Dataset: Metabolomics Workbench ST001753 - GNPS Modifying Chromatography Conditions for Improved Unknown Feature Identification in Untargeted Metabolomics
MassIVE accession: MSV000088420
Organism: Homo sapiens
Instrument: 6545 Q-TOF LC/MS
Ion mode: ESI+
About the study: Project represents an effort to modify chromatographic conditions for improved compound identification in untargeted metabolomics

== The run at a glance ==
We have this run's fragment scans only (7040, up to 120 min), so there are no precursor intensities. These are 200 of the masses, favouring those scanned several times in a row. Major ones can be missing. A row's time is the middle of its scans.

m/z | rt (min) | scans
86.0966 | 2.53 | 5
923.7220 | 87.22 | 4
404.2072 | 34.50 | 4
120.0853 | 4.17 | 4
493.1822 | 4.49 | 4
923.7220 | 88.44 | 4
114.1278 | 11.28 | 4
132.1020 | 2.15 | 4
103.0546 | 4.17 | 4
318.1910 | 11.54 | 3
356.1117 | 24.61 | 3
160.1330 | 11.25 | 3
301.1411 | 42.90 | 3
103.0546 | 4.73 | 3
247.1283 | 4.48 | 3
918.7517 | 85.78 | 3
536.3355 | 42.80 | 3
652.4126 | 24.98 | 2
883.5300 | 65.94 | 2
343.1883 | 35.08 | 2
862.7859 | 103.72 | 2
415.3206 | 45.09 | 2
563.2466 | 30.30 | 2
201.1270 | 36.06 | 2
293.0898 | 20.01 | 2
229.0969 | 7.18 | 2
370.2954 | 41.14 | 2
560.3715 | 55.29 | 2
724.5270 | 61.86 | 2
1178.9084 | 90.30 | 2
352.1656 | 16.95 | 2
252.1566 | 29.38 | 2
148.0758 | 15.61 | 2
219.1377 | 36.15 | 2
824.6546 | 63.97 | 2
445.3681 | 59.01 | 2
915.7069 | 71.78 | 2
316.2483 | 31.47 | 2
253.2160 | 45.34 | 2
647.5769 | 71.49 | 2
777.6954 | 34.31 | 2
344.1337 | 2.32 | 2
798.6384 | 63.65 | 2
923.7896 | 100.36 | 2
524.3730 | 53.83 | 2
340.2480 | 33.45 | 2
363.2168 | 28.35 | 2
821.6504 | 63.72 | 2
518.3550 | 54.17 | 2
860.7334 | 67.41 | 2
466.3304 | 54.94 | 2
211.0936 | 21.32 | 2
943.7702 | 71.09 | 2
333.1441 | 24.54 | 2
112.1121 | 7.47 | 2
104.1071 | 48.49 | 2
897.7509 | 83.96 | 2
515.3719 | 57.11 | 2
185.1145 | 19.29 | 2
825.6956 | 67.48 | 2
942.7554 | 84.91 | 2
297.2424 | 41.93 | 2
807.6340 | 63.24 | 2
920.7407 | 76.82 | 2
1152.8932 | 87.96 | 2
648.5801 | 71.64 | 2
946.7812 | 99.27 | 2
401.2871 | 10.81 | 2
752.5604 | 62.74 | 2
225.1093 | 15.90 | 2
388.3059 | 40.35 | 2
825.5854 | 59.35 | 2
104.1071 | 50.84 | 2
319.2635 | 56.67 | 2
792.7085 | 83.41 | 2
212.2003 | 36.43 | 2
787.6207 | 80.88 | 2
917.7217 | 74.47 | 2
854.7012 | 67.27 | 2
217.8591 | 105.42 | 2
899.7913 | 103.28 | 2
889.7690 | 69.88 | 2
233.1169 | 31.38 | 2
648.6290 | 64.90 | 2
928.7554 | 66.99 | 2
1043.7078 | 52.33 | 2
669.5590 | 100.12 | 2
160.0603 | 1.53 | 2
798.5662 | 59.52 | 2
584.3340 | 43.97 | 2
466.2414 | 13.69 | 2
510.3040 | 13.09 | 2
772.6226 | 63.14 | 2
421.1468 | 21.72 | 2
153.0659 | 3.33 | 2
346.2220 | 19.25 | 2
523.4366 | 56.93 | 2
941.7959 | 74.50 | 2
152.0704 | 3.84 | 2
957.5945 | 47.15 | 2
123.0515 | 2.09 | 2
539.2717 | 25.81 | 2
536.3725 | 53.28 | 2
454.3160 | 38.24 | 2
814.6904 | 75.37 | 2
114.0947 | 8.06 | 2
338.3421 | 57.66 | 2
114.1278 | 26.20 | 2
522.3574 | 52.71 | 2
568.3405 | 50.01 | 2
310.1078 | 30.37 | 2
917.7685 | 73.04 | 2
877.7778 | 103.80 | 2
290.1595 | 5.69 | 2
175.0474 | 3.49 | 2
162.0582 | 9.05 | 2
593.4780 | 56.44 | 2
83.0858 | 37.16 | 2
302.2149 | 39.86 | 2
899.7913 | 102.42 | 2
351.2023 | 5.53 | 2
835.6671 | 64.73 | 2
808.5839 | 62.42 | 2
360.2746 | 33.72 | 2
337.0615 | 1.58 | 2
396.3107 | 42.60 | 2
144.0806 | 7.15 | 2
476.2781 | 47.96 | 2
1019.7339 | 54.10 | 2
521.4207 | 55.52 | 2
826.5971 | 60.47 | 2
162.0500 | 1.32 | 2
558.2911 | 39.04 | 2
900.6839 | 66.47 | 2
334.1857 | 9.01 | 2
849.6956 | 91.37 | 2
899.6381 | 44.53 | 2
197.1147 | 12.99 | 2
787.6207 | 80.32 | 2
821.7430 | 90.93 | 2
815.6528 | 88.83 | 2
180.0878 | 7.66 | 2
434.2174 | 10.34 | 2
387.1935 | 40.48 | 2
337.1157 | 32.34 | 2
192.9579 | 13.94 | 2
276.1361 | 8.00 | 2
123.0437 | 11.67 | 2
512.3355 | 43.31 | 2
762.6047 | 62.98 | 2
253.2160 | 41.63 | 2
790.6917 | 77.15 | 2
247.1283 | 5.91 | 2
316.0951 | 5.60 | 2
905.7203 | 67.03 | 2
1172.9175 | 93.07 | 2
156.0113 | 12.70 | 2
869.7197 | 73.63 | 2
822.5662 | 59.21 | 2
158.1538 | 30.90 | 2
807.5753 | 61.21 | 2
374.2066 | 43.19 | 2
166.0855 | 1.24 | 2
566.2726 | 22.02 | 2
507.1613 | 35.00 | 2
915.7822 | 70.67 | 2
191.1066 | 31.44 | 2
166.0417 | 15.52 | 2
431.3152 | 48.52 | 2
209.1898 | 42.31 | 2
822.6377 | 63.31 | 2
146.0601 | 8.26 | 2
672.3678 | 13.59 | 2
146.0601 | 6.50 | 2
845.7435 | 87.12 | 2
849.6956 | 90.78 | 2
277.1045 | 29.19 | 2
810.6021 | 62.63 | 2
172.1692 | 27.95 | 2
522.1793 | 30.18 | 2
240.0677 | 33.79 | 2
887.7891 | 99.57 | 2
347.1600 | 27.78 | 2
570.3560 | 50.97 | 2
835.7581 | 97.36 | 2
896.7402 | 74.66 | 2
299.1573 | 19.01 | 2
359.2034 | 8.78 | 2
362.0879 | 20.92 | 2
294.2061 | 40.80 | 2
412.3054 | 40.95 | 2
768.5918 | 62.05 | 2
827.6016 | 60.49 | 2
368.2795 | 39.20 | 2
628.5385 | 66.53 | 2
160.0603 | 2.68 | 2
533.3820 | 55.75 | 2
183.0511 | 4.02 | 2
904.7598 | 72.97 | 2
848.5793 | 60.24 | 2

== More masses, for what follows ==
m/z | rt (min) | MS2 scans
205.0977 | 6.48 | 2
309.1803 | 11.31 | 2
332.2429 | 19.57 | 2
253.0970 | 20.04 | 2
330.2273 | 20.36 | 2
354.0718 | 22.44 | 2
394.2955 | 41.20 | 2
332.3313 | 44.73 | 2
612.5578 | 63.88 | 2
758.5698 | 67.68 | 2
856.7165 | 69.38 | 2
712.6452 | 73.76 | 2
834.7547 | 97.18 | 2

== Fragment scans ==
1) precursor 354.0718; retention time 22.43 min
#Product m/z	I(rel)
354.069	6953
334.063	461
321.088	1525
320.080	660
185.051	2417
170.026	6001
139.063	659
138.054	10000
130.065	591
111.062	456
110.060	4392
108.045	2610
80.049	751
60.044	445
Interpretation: Level 2: 4'-O-Demethyl pantoprazole sulfide | C15H13F2N3O3S | [M+H]+ | COc1c(CSc2nc3ccc(OC(F)F)cc3[nH]2)[nH]ccc1=O.
Fragment ions: 80.049 C5H6N+ | 110.060 C6H8NO+ | 138.054 C7H8NO2+ (*Cc1[nH]ccc(=O)c1OC) | 170.026 C7H8NO2S+ (*SCc1[nH]ccc(=O)c1OC) | 354.069 C15H14F2N3O3S+ precursor

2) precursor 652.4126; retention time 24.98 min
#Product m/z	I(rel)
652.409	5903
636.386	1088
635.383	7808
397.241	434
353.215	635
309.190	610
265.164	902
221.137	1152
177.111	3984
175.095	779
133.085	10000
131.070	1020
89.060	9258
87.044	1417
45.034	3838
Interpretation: Formula C28H58O15, ion [M+NH4]+. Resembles HO-PEG14-OH (C(COCCOCCOCCOCCOCCOCCOCCOCCOCCO)OCCOCCOCCOCCO) but not peak for peak; possibly an isomer.
Fragment ions: 87.044 C4H7O2+ | 89.060 C4H9O2+ | 131.070 C6H11O3+ | 133.085 C6H13O3+ | 175.095 C8H15O4+ | 177.111 C8H17O4+ | 221.137 C10H21O5+ | 353.215 C16H33O8+ | 652.409 C28H62NO15+ precursor

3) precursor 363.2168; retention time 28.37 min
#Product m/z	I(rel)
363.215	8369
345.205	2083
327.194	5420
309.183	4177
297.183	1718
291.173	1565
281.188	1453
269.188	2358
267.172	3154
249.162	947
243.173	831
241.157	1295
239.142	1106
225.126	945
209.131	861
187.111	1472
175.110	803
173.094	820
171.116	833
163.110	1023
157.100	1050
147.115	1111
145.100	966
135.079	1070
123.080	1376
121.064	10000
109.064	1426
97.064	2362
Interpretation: Putatively Hydrocortisone (C21H30O5, [M+H]+): CC12CCC(=O)C=C1CCC1C2C(O)CC2(C)C1CCC2(O)C(=O)CO Isomers are not excluded.
Fragment ions: 97.064 C6H9O+ | 109.064 C7H9O+ | 121.064 C8H9O+ | 123.080 C8H11O+ | 135.079 C9H11O+ | 157.100 C12H13+ | 171.116 C13H15+ loss of C8H16O5 | 187.111 C13H15O+ loss of C8H16O4 | 281.188 C20H25O+ | 291.173 C21H23O+ | 297.183 C20H25O2+ | 309.183 C21H25O2+ loss of 3 H2O | 327.194 C21H27O3+ loss of 2 H2O | 345.205 C21H29O4+ loss of H2O | 363.215 C21H31O5+ precursor

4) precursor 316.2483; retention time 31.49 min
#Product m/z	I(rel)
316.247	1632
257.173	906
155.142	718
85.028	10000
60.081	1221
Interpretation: C17H33NO4, seen as [M+H]+: CAR 10:0.
Fragment ions: 60.081 C3H10N+ | 85.028 C4H5O2+ | 155.142 C10H19O+ loss of C7H15NO3 | 316.247 C17H34NO4+ precursor

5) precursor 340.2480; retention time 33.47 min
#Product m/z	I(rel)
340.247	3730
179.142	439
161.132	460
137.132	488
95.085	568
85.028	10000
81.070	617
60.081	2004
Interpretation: acylcarnitine; CAR 12:2; C19H33NO4; [M+H]+. Double-bond position and branching are not determined.
Fragment ions: 60.081 C3H10N+ | 81.070 C6H9+ | 85.028 C4H5O2+ | 95.085 C7H11+ | 137.132 C10H17+ | 161.132 C12H17+ loss of C7H17NO4 | 179.142 C12H19O+ loss of C7H15NO3 | 340.247 C19H34NO4+ precursor

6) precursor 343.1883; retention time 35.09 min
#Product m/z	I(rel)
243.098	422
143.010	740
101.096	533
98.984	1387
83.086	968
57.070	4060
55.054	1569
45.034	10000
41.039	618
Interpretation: Tentatively 2-butoxyethyl bis(2-ethoxyethyl) phosphate, CCCCOCCOP(=O)(OCCOCC)OCCOCC or a related isomer (C14H31O7P, [M+H]+).
Fragment ions: 41.039 C3H5+ | 45.034 C2H5O+ | 55.054 C4H7+ | 57.070 C4H9+ | 83.086 C6H11+ | 98.984 H4O4P+ | 101.096 C6H13O+ | 143.010 C2H8O5P+ | 243.098 C8H20O6P+ loss of C6H12O

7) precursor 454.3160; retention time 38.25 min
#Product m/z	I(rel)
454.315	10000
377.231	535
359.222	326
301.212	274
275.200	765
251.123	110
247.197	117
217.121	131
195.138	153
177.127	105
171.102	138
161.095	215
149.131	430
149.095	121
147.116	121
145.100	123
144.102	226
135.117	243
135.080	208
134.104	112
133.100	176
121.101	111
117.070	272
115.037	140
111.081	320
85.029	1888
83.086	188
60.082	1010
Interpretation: Level 3: CAR 18:3;O2 | C25H43NO6 | [M+H]+.
Fragment ions: 60.082 C3H10N+ | 83.086 C6H11+ | 85.029 C4H5O2+ | 111.081 C7H11O+ | 117.070 C9H9+ | 121.101 C9H13+ | 135.080 C9H11O+ | 135.117 C10H15+ | 144.102 C7H14NO2+ | 145.100 C11H13+ | 147.116 C11H15+ | 161.095 C11H13O+ | 177.127 C12H17O+ | 195.138 C12H19O2+ | 217.121 C14H17O2+ | 275.200 C18H27O2+ loss of C7H17NO4 | 359.222 C22H31O4+ | 377.231 C22H33O5+ | 454.315 C25H44NO6+ precursor

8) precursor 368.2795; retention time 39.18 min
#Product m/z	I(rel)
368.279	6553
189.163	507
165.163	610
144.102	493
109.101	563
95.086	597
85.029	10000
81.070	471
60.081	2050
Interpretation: [M+H]+ of CAR 14:2, C21H37NO4 (rule-based lipid annotation).
Fragment ions: 60.081 C3H10N+ | 81.070 C6H9+ | 85.029 C4H5O2+ | 95.086 C7H11+ | 109.101 C8H13+ | 144.102 C7H14NO2+ | 165.163 C12H21+ | 189.163 C14H21+ loss of C7H17NO4 | 368.279 C21H38NO4+ precursor

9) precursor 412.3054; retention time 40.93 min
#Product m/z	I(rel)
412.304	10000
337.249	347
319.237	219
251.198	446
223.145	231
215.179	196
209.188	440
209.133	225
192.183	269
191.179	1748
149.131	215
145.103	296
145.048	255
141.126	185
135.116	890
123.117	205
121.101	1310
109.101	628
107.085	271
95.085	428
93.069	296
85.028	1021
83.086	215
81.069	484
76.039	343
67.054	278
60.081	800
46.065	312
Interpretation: Level 3: CAR 16:2;O | C23H41NO5 | [M+H]+.
Fragment ions: 46.065 C2H8N+ | 60.081 C3H10N+ | 67.054 C5H7+ | 76.039 C2H6NO2+ | 81.069 C6H9+ | 83.086 C6H11+ | 85.028 C4H5O2+ | 93.069 C7H9+ | 95.085 C7H11+ | 107.085 C8H11+ | 109.101 C8H13+ | 121.101 C9H13+ | 123.117 C9H15+ | 135.116 C10H15+ | 141.126 C9H17O+ | 145.048 C6H9O4+ | 191.179 C14H23+ | 209.133 C16H17+ | 215.179 C16H23+ | 412.304 C23H42NO5+ precursor

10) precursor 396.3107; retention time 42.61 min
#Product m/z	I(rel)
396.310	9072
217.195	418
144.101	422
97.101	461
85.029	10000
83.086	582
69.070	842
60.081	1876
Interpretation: acylcarnitine; CAR 16:2; C23H41NO4; [M+H]+.
Fragment ions: 60.081 C3H10N+ | 69.070 C5H9+ | 83.086 C6H11+ | 85.029 C4H5O2+ | 97.101 C7H13+ | 144.101 C7H14NO2+ | 217.195 C16H25+ loss of C7H17NO4 | 396.310 C23H42NO4+ precursor

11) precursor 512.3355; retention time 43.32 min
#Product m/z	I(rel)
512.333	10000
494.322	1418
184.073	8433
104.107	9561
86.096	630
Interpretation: Tentatively the lipid LPC 16:0;O (C24H50NO8P, [M+H]+).
Fragment ions: 86.096 C5H12N+ | 104.107 C5H14NO+ | 184.073 C5H15NO4P+ | 494.322 C24H49NO7P+ loss of H2O | 512.333 C24H51NO8P+ precursor

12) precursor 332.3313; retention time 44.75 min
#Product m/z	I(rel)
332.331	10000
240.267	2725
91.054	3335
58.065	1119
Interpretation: [M]+ of C23H42N: Benzyl-dimethyl-tetradecylammonium, CCCCCCCCCCCCCC[N+](C)(C)Cc1ccccc1, or an isomer much like it.
Fragment ions: 58.065 C3H8N+ | 91.054 C7H7+ | 240.267 C16H34N+ loss of C7H8 | 332.331 C23H42N+ precursor

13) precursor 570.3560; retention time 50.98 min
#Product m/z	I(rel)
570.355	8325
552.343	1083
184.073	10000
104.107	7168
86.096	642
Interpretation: Level 3: LPC 22:5 | C30H52NO7P | [M+H]+.
Fragment ions: 86.096 C5H12N+ | 104.107 C5H14NO+ | 184.073 C5H15NO4P+ | 552.343 C30H51NO6P+ loss of H2O | 570.355 C30H53NO7P+ precursor

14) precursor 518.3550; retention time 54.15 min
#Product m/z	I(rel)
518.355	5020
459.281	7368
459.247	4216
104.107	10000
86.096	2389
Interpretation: Tentatively the lipid LPC O-17:0 (C25H54NO6P, [M+Na]+).
Fragment ions: 86.096 C5H12N+ | 104.107 C5H14NO+ | 518.355 C25H54NNaO6P+ precursor

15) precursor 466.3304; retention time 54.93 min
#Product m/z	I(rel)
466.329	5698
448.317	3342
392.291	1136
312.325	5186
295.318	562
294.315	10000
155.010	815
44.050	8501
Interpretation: Likely the lipid LPE O-18:1 (C23H48NO6P, [M+H]+).
Fragment ions: 44.050 C2H6N+ | 155.010 C3H8O5P+ | 294.315 C20H40N+ loss of C3H9O6P | 312.325 C20H42NO+ loss of C3H7O5P | 392.291 C20H43NO4P+ loss of C3H6O2 | 448.317 C23H47NO5P+ loss of H2O | 466.329 C23H49NO6P+ precursor

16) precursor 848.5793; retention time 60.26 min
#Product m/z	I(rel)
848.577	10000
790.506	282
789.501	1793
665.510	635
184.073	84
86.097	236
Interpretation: [M+Na]+ of PC 38:4;O, C46H84NO9P.
Fragment ions: 86.097 C5H12N+ | 789.501 C43H75NaO9P+ loss of C3H9N | 848.577 C46H84NNaO9P+ precursor

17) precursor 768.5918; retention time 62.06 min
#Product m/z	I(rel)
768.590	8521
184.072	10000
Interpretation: Level 3: PC O-36:4 | C44H82NO7P | [M+H]+.
Fragment ions: 184.072 C5H15NO4P+ | 768.590 C44H83NO7P+ precursor

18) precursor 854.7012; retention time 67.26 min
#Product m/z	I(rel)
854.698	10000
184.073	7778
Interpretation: ether phosphatidylcholine; PC O-42:3; C50H96NO7P; [M+H]+.
Fragment ions: 184.073 C5H15NO4P+ | 854.698 C50H97NO7P+ precursor

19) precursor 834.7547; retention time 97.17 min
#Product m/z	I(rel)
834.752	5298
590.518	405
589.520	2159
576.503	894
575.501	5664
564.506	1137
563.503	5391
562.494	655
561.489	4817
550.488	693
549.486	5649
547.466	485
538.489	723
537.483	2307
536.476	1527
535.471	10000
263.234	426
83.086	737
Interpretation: [M+NH4]+ of TG 49:2, C52H96O6 (rule-based lipid annotation). Only the total of carbons and double bonds is known.
Fragment ions: 83.086 C6H11+ | 535.471 C34H63O4+ | 549.486 C35H65O4+ | 561.489 C36H65O4+ | 563.503 C36H67O4+ | 575.501 C37H67O4+ | 589.520 C38H69O4+ | 834.752 C52H100NO6+ precursor

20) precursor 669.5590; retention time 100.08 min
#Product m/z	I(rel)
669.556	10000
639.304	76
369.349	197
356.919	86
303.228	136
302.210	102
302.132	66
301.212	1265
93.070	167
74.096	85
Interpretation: Likely the lipid CE 18:3 (C45H74O2, [M+Na]+).
Fragment ions: 93.070 C7H9+ | 301.212 C18H30NaO2+ | 303.228 C18H32NaO2+ | 669.556 C45H74NaO2+ precursor

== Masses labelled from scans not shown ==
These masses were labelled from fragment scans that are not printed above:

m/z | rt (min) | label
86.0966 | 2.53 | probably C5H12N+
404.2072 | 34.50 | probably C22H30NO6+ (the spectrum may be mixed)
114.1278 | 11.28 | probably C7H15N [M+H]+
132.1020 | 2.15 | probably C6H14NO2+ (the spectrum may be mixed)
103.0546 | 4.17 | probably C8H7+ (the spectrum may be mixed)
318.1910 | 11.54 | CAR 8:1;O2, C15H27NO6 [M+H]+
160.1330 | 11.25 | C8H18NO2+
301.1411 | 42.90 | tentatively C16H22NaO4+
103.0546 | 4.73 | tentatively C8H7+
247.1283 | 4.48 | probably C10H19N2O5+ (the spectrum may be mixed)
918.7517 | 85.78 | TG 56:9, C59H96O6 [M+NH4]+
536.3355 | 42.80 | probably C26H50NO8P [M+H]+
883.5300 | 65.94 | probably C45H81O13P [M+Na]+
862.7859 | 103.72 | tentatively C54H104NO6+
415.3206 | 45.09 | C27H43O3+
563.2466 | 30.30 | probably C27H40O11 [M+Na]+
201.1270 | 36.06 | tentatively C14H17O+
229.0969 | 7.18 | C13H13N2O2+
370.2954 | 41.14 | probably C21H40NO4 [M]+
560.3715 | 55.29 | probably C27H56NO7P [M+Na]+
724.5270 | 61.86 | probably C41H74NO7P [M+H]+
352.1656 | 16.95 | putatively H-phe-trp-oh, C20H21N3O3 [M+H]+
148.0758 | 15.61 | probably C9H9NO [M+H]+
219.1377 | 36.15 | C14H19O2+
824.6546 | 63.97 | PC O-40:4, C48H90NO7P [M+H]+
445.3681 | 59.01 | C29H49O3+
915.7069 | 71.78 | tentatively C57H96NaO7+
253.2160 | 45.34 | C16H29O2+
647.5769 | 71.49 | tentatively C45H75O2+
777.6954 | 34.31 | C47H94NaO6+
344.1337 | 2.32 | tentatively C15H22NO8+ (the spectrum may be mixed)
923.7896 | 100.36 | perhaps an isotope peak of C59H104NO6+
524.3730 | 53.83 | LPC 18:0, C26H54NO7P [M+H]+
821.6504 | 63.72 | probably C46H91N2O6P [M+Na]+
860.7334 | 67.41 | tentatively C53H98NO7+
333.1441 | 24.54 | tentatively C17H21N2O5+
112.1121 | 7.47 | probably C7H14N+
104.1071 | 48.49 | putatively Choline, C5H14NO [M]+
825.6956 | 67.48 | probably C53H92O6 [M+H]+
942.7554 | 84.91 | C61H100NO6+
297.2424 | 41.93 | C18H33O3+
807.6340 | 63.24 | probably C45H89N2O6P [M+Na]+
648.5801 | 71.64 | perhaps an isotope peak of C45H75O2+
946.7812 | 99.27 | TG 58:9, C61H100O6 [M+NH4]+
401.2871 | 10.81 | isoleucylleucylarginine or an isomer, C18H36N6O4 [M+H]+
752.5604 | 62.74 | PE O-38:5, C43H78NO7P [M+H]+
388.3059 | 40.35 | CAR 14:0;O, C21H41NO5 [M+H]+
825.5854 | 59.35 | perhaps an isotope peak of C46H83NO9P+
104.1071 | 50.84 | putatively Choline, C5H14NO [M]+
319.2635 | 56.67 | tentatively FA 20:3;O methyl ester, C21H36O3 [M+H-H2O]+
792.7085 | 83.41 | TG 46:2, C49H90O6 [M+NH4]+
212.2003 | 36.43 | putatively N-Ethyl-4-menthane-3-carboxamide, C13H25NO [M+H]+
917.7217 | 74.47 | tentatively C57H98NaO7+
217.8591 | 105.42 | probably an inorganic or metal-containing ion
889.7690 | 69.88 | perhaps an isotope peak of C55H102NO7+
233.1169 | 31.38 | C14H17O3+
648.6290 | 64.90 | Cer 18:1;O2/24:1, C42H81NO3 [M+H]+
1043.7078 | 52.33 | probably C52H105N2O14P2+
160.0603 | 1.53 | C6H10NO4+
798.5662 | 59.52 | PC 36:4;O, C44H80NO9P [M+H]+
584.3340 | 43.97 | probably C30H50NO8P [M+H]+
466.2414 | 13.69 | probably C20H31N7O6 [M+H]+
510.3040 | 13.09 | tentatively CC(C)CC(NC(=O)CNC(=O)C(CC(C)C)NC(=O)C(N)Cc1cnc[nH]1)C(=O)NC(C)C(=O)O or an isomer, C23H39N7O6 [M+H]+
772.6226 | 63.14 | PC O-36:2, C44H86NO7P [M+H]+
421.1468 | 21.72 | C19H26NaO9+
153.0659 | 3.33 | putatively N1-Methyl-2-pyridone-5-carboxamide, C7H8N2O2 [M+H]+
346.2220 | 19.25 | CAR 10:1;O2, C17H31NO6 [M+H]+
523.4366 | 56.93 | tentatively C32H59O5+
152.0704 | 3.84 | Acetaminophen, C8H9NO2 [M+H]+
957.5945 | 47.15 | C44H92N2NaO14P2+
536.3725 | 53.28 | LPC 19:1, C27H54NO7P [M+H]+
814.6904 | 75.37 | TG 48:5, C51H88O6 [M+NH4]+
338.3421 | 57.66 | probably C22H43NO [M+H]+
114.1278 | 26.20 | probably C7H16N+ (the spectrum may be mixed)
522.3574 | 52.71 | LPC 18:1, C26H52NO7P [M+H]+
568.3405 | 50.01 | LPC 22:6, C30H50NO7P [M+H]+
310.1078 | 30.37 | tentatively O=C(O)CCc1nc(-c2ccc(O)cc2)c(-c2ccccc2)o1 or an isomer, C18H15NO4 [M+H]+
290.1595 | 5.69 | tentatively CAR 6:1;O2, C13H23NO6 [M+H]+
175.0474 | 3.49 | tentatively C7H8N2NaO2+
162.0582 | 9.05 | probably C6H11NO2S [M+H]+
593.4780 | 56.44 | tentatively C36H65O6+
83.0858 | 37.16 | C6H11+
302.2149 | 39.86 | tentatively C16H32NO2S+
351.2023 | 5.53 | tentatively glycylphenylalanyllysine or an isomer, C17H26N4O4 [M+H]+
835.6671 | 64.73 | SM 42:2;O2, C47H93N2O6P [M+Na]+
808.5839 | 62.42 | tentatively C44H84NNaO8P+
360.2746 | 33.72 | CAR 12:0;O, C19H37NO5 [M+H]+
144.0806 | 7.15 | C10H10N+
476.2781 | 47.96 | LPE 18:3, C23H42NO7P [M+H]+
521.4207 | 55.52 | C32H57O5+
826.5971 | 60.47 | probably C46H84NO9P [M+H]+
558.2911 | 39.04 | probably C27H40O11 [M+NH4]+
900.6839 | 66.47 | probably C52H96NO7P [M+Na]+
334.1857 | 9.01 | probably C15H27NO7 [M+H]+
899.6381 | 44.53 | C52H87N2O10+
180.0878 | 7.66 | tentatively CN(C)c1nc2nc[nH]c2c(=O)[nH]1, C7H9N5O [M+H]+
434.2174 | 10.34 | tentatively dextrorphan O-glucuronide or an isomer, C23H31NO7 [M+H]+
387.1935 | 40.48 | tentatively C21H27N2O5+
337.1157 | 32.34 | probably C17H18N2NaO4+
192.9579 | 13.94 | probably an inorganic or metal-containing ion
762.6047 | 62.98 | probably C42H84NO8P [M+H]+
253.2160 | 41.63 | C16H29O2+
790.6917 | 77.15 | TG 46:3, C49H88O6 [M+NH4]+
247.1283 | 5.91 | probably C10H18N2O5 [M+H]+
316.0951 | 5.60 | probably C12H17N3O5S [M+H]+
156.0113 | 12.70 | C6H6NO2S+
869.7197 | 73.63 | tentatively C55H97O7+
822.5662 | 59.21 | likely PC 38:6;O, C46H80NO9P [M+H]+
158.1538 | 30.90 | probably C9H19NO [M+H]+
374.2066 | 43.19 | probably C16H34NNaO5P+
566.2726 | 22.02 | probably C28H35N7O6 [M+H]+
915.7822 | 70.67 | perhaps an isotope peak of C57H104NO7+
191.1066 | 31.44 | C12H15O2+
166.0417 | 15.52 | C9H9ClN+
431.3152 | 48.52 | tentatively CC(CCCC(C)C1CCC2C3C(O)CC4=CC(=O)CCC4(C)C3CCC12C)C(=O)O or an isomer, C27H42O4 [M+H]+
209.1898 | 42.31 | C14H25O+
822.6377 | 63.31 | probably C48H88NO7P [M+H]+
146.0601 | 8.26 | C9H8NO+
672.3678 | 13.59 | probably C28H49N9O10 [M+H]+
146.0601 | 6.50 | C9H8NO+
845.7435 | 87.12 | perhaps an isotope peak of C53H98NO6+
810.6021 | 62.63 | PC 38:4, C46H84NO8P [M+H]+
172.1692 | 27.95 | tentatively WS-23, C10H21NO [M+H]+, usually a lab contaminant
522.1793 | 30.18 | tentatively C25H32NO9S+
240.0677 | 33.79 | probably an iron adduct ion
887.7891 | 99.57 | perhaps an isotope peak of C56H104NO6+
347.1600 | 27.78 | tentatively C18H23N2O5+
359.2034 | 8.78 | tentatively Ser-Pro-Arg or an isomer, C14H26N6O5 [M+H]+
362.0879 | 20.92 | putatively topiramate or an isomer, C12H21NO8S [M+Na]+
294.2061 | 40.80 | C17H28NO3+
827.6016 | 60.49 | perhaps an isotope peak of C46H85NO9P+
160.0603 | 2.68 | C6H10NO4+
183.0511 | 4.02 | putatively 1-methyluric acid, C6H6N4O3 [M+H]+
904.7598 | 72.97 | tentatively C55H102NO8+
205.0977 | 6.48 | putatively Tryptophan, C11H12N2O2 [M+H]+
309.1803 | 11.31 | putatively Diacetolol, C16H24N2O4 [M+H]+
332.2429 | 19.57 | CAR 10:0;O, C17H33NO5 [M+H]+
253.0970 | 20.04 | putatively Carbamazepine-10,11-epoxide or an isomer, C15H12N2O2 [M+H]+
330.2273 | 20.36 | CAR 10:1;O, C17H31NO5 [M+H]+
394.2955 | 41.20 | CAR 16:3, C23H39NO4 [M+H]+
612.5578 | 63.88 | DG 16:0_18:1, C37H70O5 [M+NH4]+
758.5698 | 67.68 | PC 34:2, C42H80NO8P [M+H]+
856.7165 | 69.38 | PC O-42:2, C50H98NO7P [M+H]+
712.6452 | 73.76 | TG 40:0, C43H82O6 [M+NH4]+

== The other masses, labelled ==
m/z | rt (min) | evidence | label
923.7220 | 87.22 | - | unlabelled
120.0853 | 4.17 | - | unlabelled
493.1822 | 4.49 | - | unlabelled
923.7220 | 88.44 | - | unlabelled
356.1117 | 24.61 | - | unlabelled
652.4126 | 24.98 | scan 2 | tentatively HO-PEG14-OH or an isomer, C28H58O15 [M+NH4]+, usually a lab contaminant
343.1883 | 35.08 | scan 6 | tentatively 2-butoxyethyl bis(2-ethoxyethyl) phosphate or an isomer, C14H31O7P [M+H]+
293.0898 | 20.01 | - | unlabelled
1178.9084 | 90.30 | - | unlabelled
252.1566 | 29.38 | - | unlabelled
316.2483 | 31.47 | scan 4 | putatively CAR 10:0, C17H33NO4 [M+H]+
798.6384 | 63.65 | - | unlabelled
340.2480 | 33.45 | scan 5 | CAR 12:2, C19H33NO4 [M+H]+
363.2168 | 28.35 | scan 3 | putatively Hydrocortisone, C21H30O5 [M+H]+
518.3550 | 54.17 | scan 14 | tentatively LPC O-17:0, C25H54NO6P [M+Na]+
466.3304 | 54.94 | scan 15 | likely LPE O-18:1, C23H48NO6P [M+H]+
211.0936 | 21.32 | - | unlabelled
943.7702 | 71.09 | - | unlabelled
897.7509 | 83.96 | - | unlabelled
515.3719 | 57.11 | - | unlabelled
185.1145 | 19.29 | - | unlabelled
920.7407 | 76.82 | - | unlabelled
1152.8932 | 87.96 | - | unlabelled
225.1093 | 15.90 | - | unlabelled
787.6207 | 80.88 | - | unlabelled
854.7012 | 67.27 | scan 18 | PC O-42:3, C50H96NO7P [M+H]+
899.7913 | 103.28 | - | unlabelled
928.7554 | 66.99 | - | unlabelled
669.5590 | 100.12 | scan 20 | likely CE 18:3, C45H74O2 [M+Na]+
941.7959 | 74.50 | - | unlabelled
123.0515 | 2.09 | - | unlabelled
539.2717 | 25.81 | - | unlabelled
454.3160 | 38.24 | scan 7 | CAR 18:3;O2, C25H43NO6 [M+H]+
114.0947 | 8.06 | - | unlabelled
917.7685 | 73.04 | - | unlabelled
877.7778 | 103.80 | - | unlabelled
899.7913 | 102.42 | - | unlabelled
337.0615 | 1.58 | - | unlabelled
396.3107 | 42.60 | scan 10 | CAR 16:2, C23H41NO4 [M+H]+
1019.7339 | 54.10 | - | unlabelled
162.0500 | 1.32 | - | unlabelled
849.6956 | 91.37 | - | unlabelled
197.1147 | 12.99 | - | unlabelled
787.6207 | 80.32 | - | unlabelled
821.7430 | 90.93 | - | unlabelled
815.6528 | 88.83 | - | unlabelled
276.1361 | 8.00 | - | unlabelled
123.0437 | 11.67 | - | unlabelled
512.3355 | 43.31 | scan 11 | tentatively LPC 16:0;O, C24H50NO8P [M+H]+
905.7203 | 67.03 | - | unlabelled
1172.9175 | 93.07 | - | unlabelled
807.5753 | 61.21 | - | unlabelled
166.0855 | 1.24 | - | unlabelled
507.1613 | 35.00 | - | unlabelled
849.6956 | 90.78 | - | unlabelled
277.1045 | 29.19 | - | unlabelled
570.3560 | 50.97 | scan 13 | LPC 22:5, C30H52NO7P [M+H]+
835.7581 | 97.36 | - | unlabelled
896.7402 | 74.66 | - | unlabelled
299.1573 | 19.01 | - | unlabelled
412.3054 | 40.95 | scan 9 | CAR 16:2;O, C23H41NO5 [M+H]+
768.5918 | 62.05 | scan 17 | PC O-36:4, C44H82NO7P [M+H]+
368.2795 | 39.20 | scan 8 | CAR 14:2, C21H37NO4 [M+H]+
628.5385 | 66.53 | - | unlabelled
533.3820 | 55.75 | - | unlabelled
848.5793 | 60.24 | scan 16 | PC 38:4;O, C46H84NO9P [M+Na]+
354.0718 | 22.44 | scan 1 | putatively 4'-O-Demethyl pantoprazole sulfide, C15H13F2N3O3S [M+H]+
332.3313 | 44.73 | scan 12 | Benzyl-dimethyl-tetradecylammonium or an isomer, C23H42N [M]+, usually a lab contaminant
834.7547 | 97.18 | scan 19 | TG 49:2, C52H96O6 [M+NH4]+

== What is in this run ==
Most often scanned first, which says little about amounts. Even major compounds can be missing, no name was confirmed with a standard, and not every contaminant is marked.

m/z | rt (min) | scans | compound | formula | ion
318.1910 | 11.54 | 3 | CAR 8:1;O2 | C15H27NO6 | [M+H]+
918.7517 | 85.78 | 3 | TG 56:9 | C59H96O6 | [M+NH4]+
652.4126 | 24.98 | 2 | tentatively HO-PEG14-OH or an isomer, usually a lab contaminant | C28H58O15 | [M+NH4]+
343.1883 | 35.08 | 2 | tentatively 2-butoxyethyl bis(2-ethoxyethyl) phosphate or an isomer | C14H31O7P | [M+H]+
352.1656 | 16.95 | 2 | putatively H-phe-trp-oh | C20H21N3O3 | [M+H]+
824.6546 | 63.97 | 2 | PC O-40:4 | C48H90NO7P | [M+H]+
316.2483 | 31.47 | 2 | putatively CAR 10:0 | C17H33NO4 | [M+H]+
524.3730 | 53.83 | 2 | LPC 18:0 | C26H54NO7P | [M+H]+
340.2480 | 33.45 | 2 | CAR 12:2 | C19H33NO4 | [M+H]+
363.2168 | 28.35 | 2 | putatively Hydrocortisone | C21H30O5 | [M+H]+
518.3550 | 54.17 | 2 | tentatively LPC O-17:0 | C25H54NO6P | [M+Na]+
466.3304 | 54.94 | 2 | likely LPE O-18:1 | C23H48NO6P | [M+H]+
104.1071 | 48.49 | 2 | putatively Choline | C5H14NO | [M]+
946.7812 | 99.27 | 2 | TG 58:9 | C61H100O6 | [M+NH4]+
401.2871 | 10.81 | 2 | isoleucylleucylarginine or an isomer | C18H36N6O4 | [M+H]+
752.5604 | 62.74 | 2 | PE O-38:5 | C43H78NO7P | [M+H]+
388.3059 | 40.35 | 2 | CAR 14:0;O | C21H41NO5 | [M+H]+
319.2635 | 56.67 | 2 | tentatively FA 20:3;O methyl ester | C21H36O3 | [M+H-H2O]+
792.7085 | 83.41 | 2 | TG 46:2 | C49H90O6 | [M+NH4]+
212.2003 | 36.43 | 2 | putatively N-Ethyl-4-menthane-3-carboxamide | C13H25NO | [M+H]+
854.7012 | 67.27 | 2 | PC O-42:3 | C50H96NO7P | [M+H]+
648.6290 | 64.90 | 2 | Cer 18:1;O2/24:1 | C42H81NO3 | [M+H]+
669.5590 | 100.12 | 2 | likely CE 18:3 | C45H74O2 | [M+Na]+
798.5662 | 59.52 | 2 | PC 36:4;O | C44H80NO9P | [M+H]+
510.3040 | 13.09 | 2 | tentatively CC(C)CC(NC(=O)CNC(=O)C(CC(C)C)NC(=O)C(N)Cc1cnc[nH]1)C(=O)NC(C)C(=O)O or an isomer | C23H39N7O6 | [M+H]+
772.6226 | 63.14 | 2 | PC O-36:2 | C44H86NO7P | [M+H]+
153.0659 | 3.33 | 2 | putatively N1-Methyl-2-pyridone-5-carboxamide | C7H8N2O2 | [M+H]+
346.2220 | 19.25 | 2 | CAR 10:1;O2 | C17H31NO6 | [M+H]+
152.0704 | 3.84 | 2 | Acetaminophen | C8H9NO2 | [M+H]+
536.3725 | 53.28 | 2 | LPC 19:1 | C27H54NO7P | [M+H]+
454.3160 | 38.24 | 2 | CAR 18:3;O2 | C25H43NO6 | [M+H]+
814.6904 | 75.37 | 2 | TG 48:5 | C51H88O6 | [M+NH4]+
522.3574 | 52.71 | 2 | LPC 18:1 | C26H52NO7P | [M+H]+
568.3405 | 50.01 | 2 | LPC 22:6 | C30H50NO7P | [M+H]+
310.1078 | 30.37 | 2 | tentatively O=C(O)CCc1nc(-c2ccc(O)cc2)c(-c2ccccc2)o1 or an isomer | C18H15NO4 | [M+H]+
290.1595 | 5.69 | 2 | tentatively CAR 6:1;O2 | C13H23NO6 | [M+H]+
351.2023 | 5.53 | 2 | tentatively glycylphenylalanyllysine or an isomer | C17H26N4O4 | [M+H]+
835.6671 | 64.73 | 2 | SM 42:2;O2 | C47H93N2O6P | [M+Na]+
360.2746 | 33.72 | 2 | CAR 12:0;O | C19H37NO5 | [M+H]+
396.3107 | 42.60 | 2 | CAR 16:2 | C23H41NO4 | [M+H]+
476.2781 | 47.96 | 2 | LPE 18:3 | C23H42NO7P | [M+H]+
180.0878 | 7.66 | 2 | tentatively CN(C)c1nc2nc[nH]c2c(=O)[nH]1 | C7H9N5O | [M+H]+
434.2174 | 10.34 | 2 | tentatively dextrorphan O-glucuronide or an isomer | C23H31NO7 | [M+H]+
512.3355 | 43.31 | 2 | tentatively LPC 16:0;O | C24H50NO8P | [M+H]+
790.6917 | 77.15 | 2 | TG 46:3 | C49H88O6 | [M+NH4]+
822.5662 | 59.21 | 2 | likely PC 38:6;O | C46H80NO9P | [M+H]+
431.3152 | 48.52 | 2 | tentatively CC(CCCC(C)C1CCC2C3C(O)CC4=CC(=O)CCC4(C)C3CCC12C)C(=O)O or an isomer | C27H42O4 | [M+H]+
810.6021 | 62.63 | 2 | PC 38:4 | C46H84NO8P | [M+H]+
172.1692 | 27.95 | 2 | tentatively WS-23, usually a lab contaminant | C10H21NO | [M+H]+
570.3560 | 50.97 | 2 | LPC 22:5 | C30H52NO7P | [M+H]+
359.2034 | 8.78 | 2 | tentatively Ser-Pro-Arg or an isomer | C14H26N6O5 | [M+H]+
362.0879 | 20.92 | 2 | putatively topiramate or an isomer | C12H21NO8S | [M+Na]+
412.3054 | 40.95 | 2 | CAR 16:2;O | C23H41NO5 | [M+H]+
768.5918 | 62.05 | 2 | PC O-36:4 | C44H82NO7P | [M+H]+
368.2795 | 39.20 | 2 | CAR 14:2 | C21H37NO4 | [M+H]+
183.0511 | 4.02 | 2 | putatively 1-methyluric acid | C6H6N4O3 | [M+H]+
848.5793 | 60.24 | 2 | PC 38:4;O | C46H84NO9P | [M+Na]+
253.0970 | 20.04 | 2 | putatively Carbamazepine-10,11-epoxide or an isomer | C15H12N2O2 | [M+H]+
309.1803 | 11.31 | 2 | putatively Diacetolol | C16H24N2O4 | [M+H]+
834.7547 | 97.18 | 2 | TG 49:2 | C52H96O6 | [M+NH4]+
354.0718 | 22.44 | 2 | putatively 4'-O-Demethyl pantoprazole sulfide | C15H13F2N3O3S | [M+H]+
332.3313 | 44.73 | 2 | Benzyl-dimethyl-tetradecylammonium or an isomer, usually a lab contaminant | C23H42N | [M]+
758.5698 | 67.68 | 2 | PC 34:2 | C42H80NO8P | [M+H]+
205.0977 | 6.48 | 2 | putatively Tryptophan | C11H12N2O2 | [M+H]+
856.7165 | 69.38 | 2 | PC O-42:2 | C50H98NO7P | [M+H]+
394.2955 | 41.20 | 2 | CAR 16:3 | C23H39NO4 | [M+H]+
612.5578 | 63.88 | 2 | DG 16:0_18:1 | C37H70O5 | [M+NH4]+
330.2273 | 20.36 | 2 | CAR 10:1;O | C17H31NO5 | [M+H]+
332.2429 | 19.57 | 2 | CAR 10:0;O | C17H33NO5 | [M+H]+
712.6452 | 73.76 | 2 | TG 40:0 | C43H82O6 | [M+NH4]+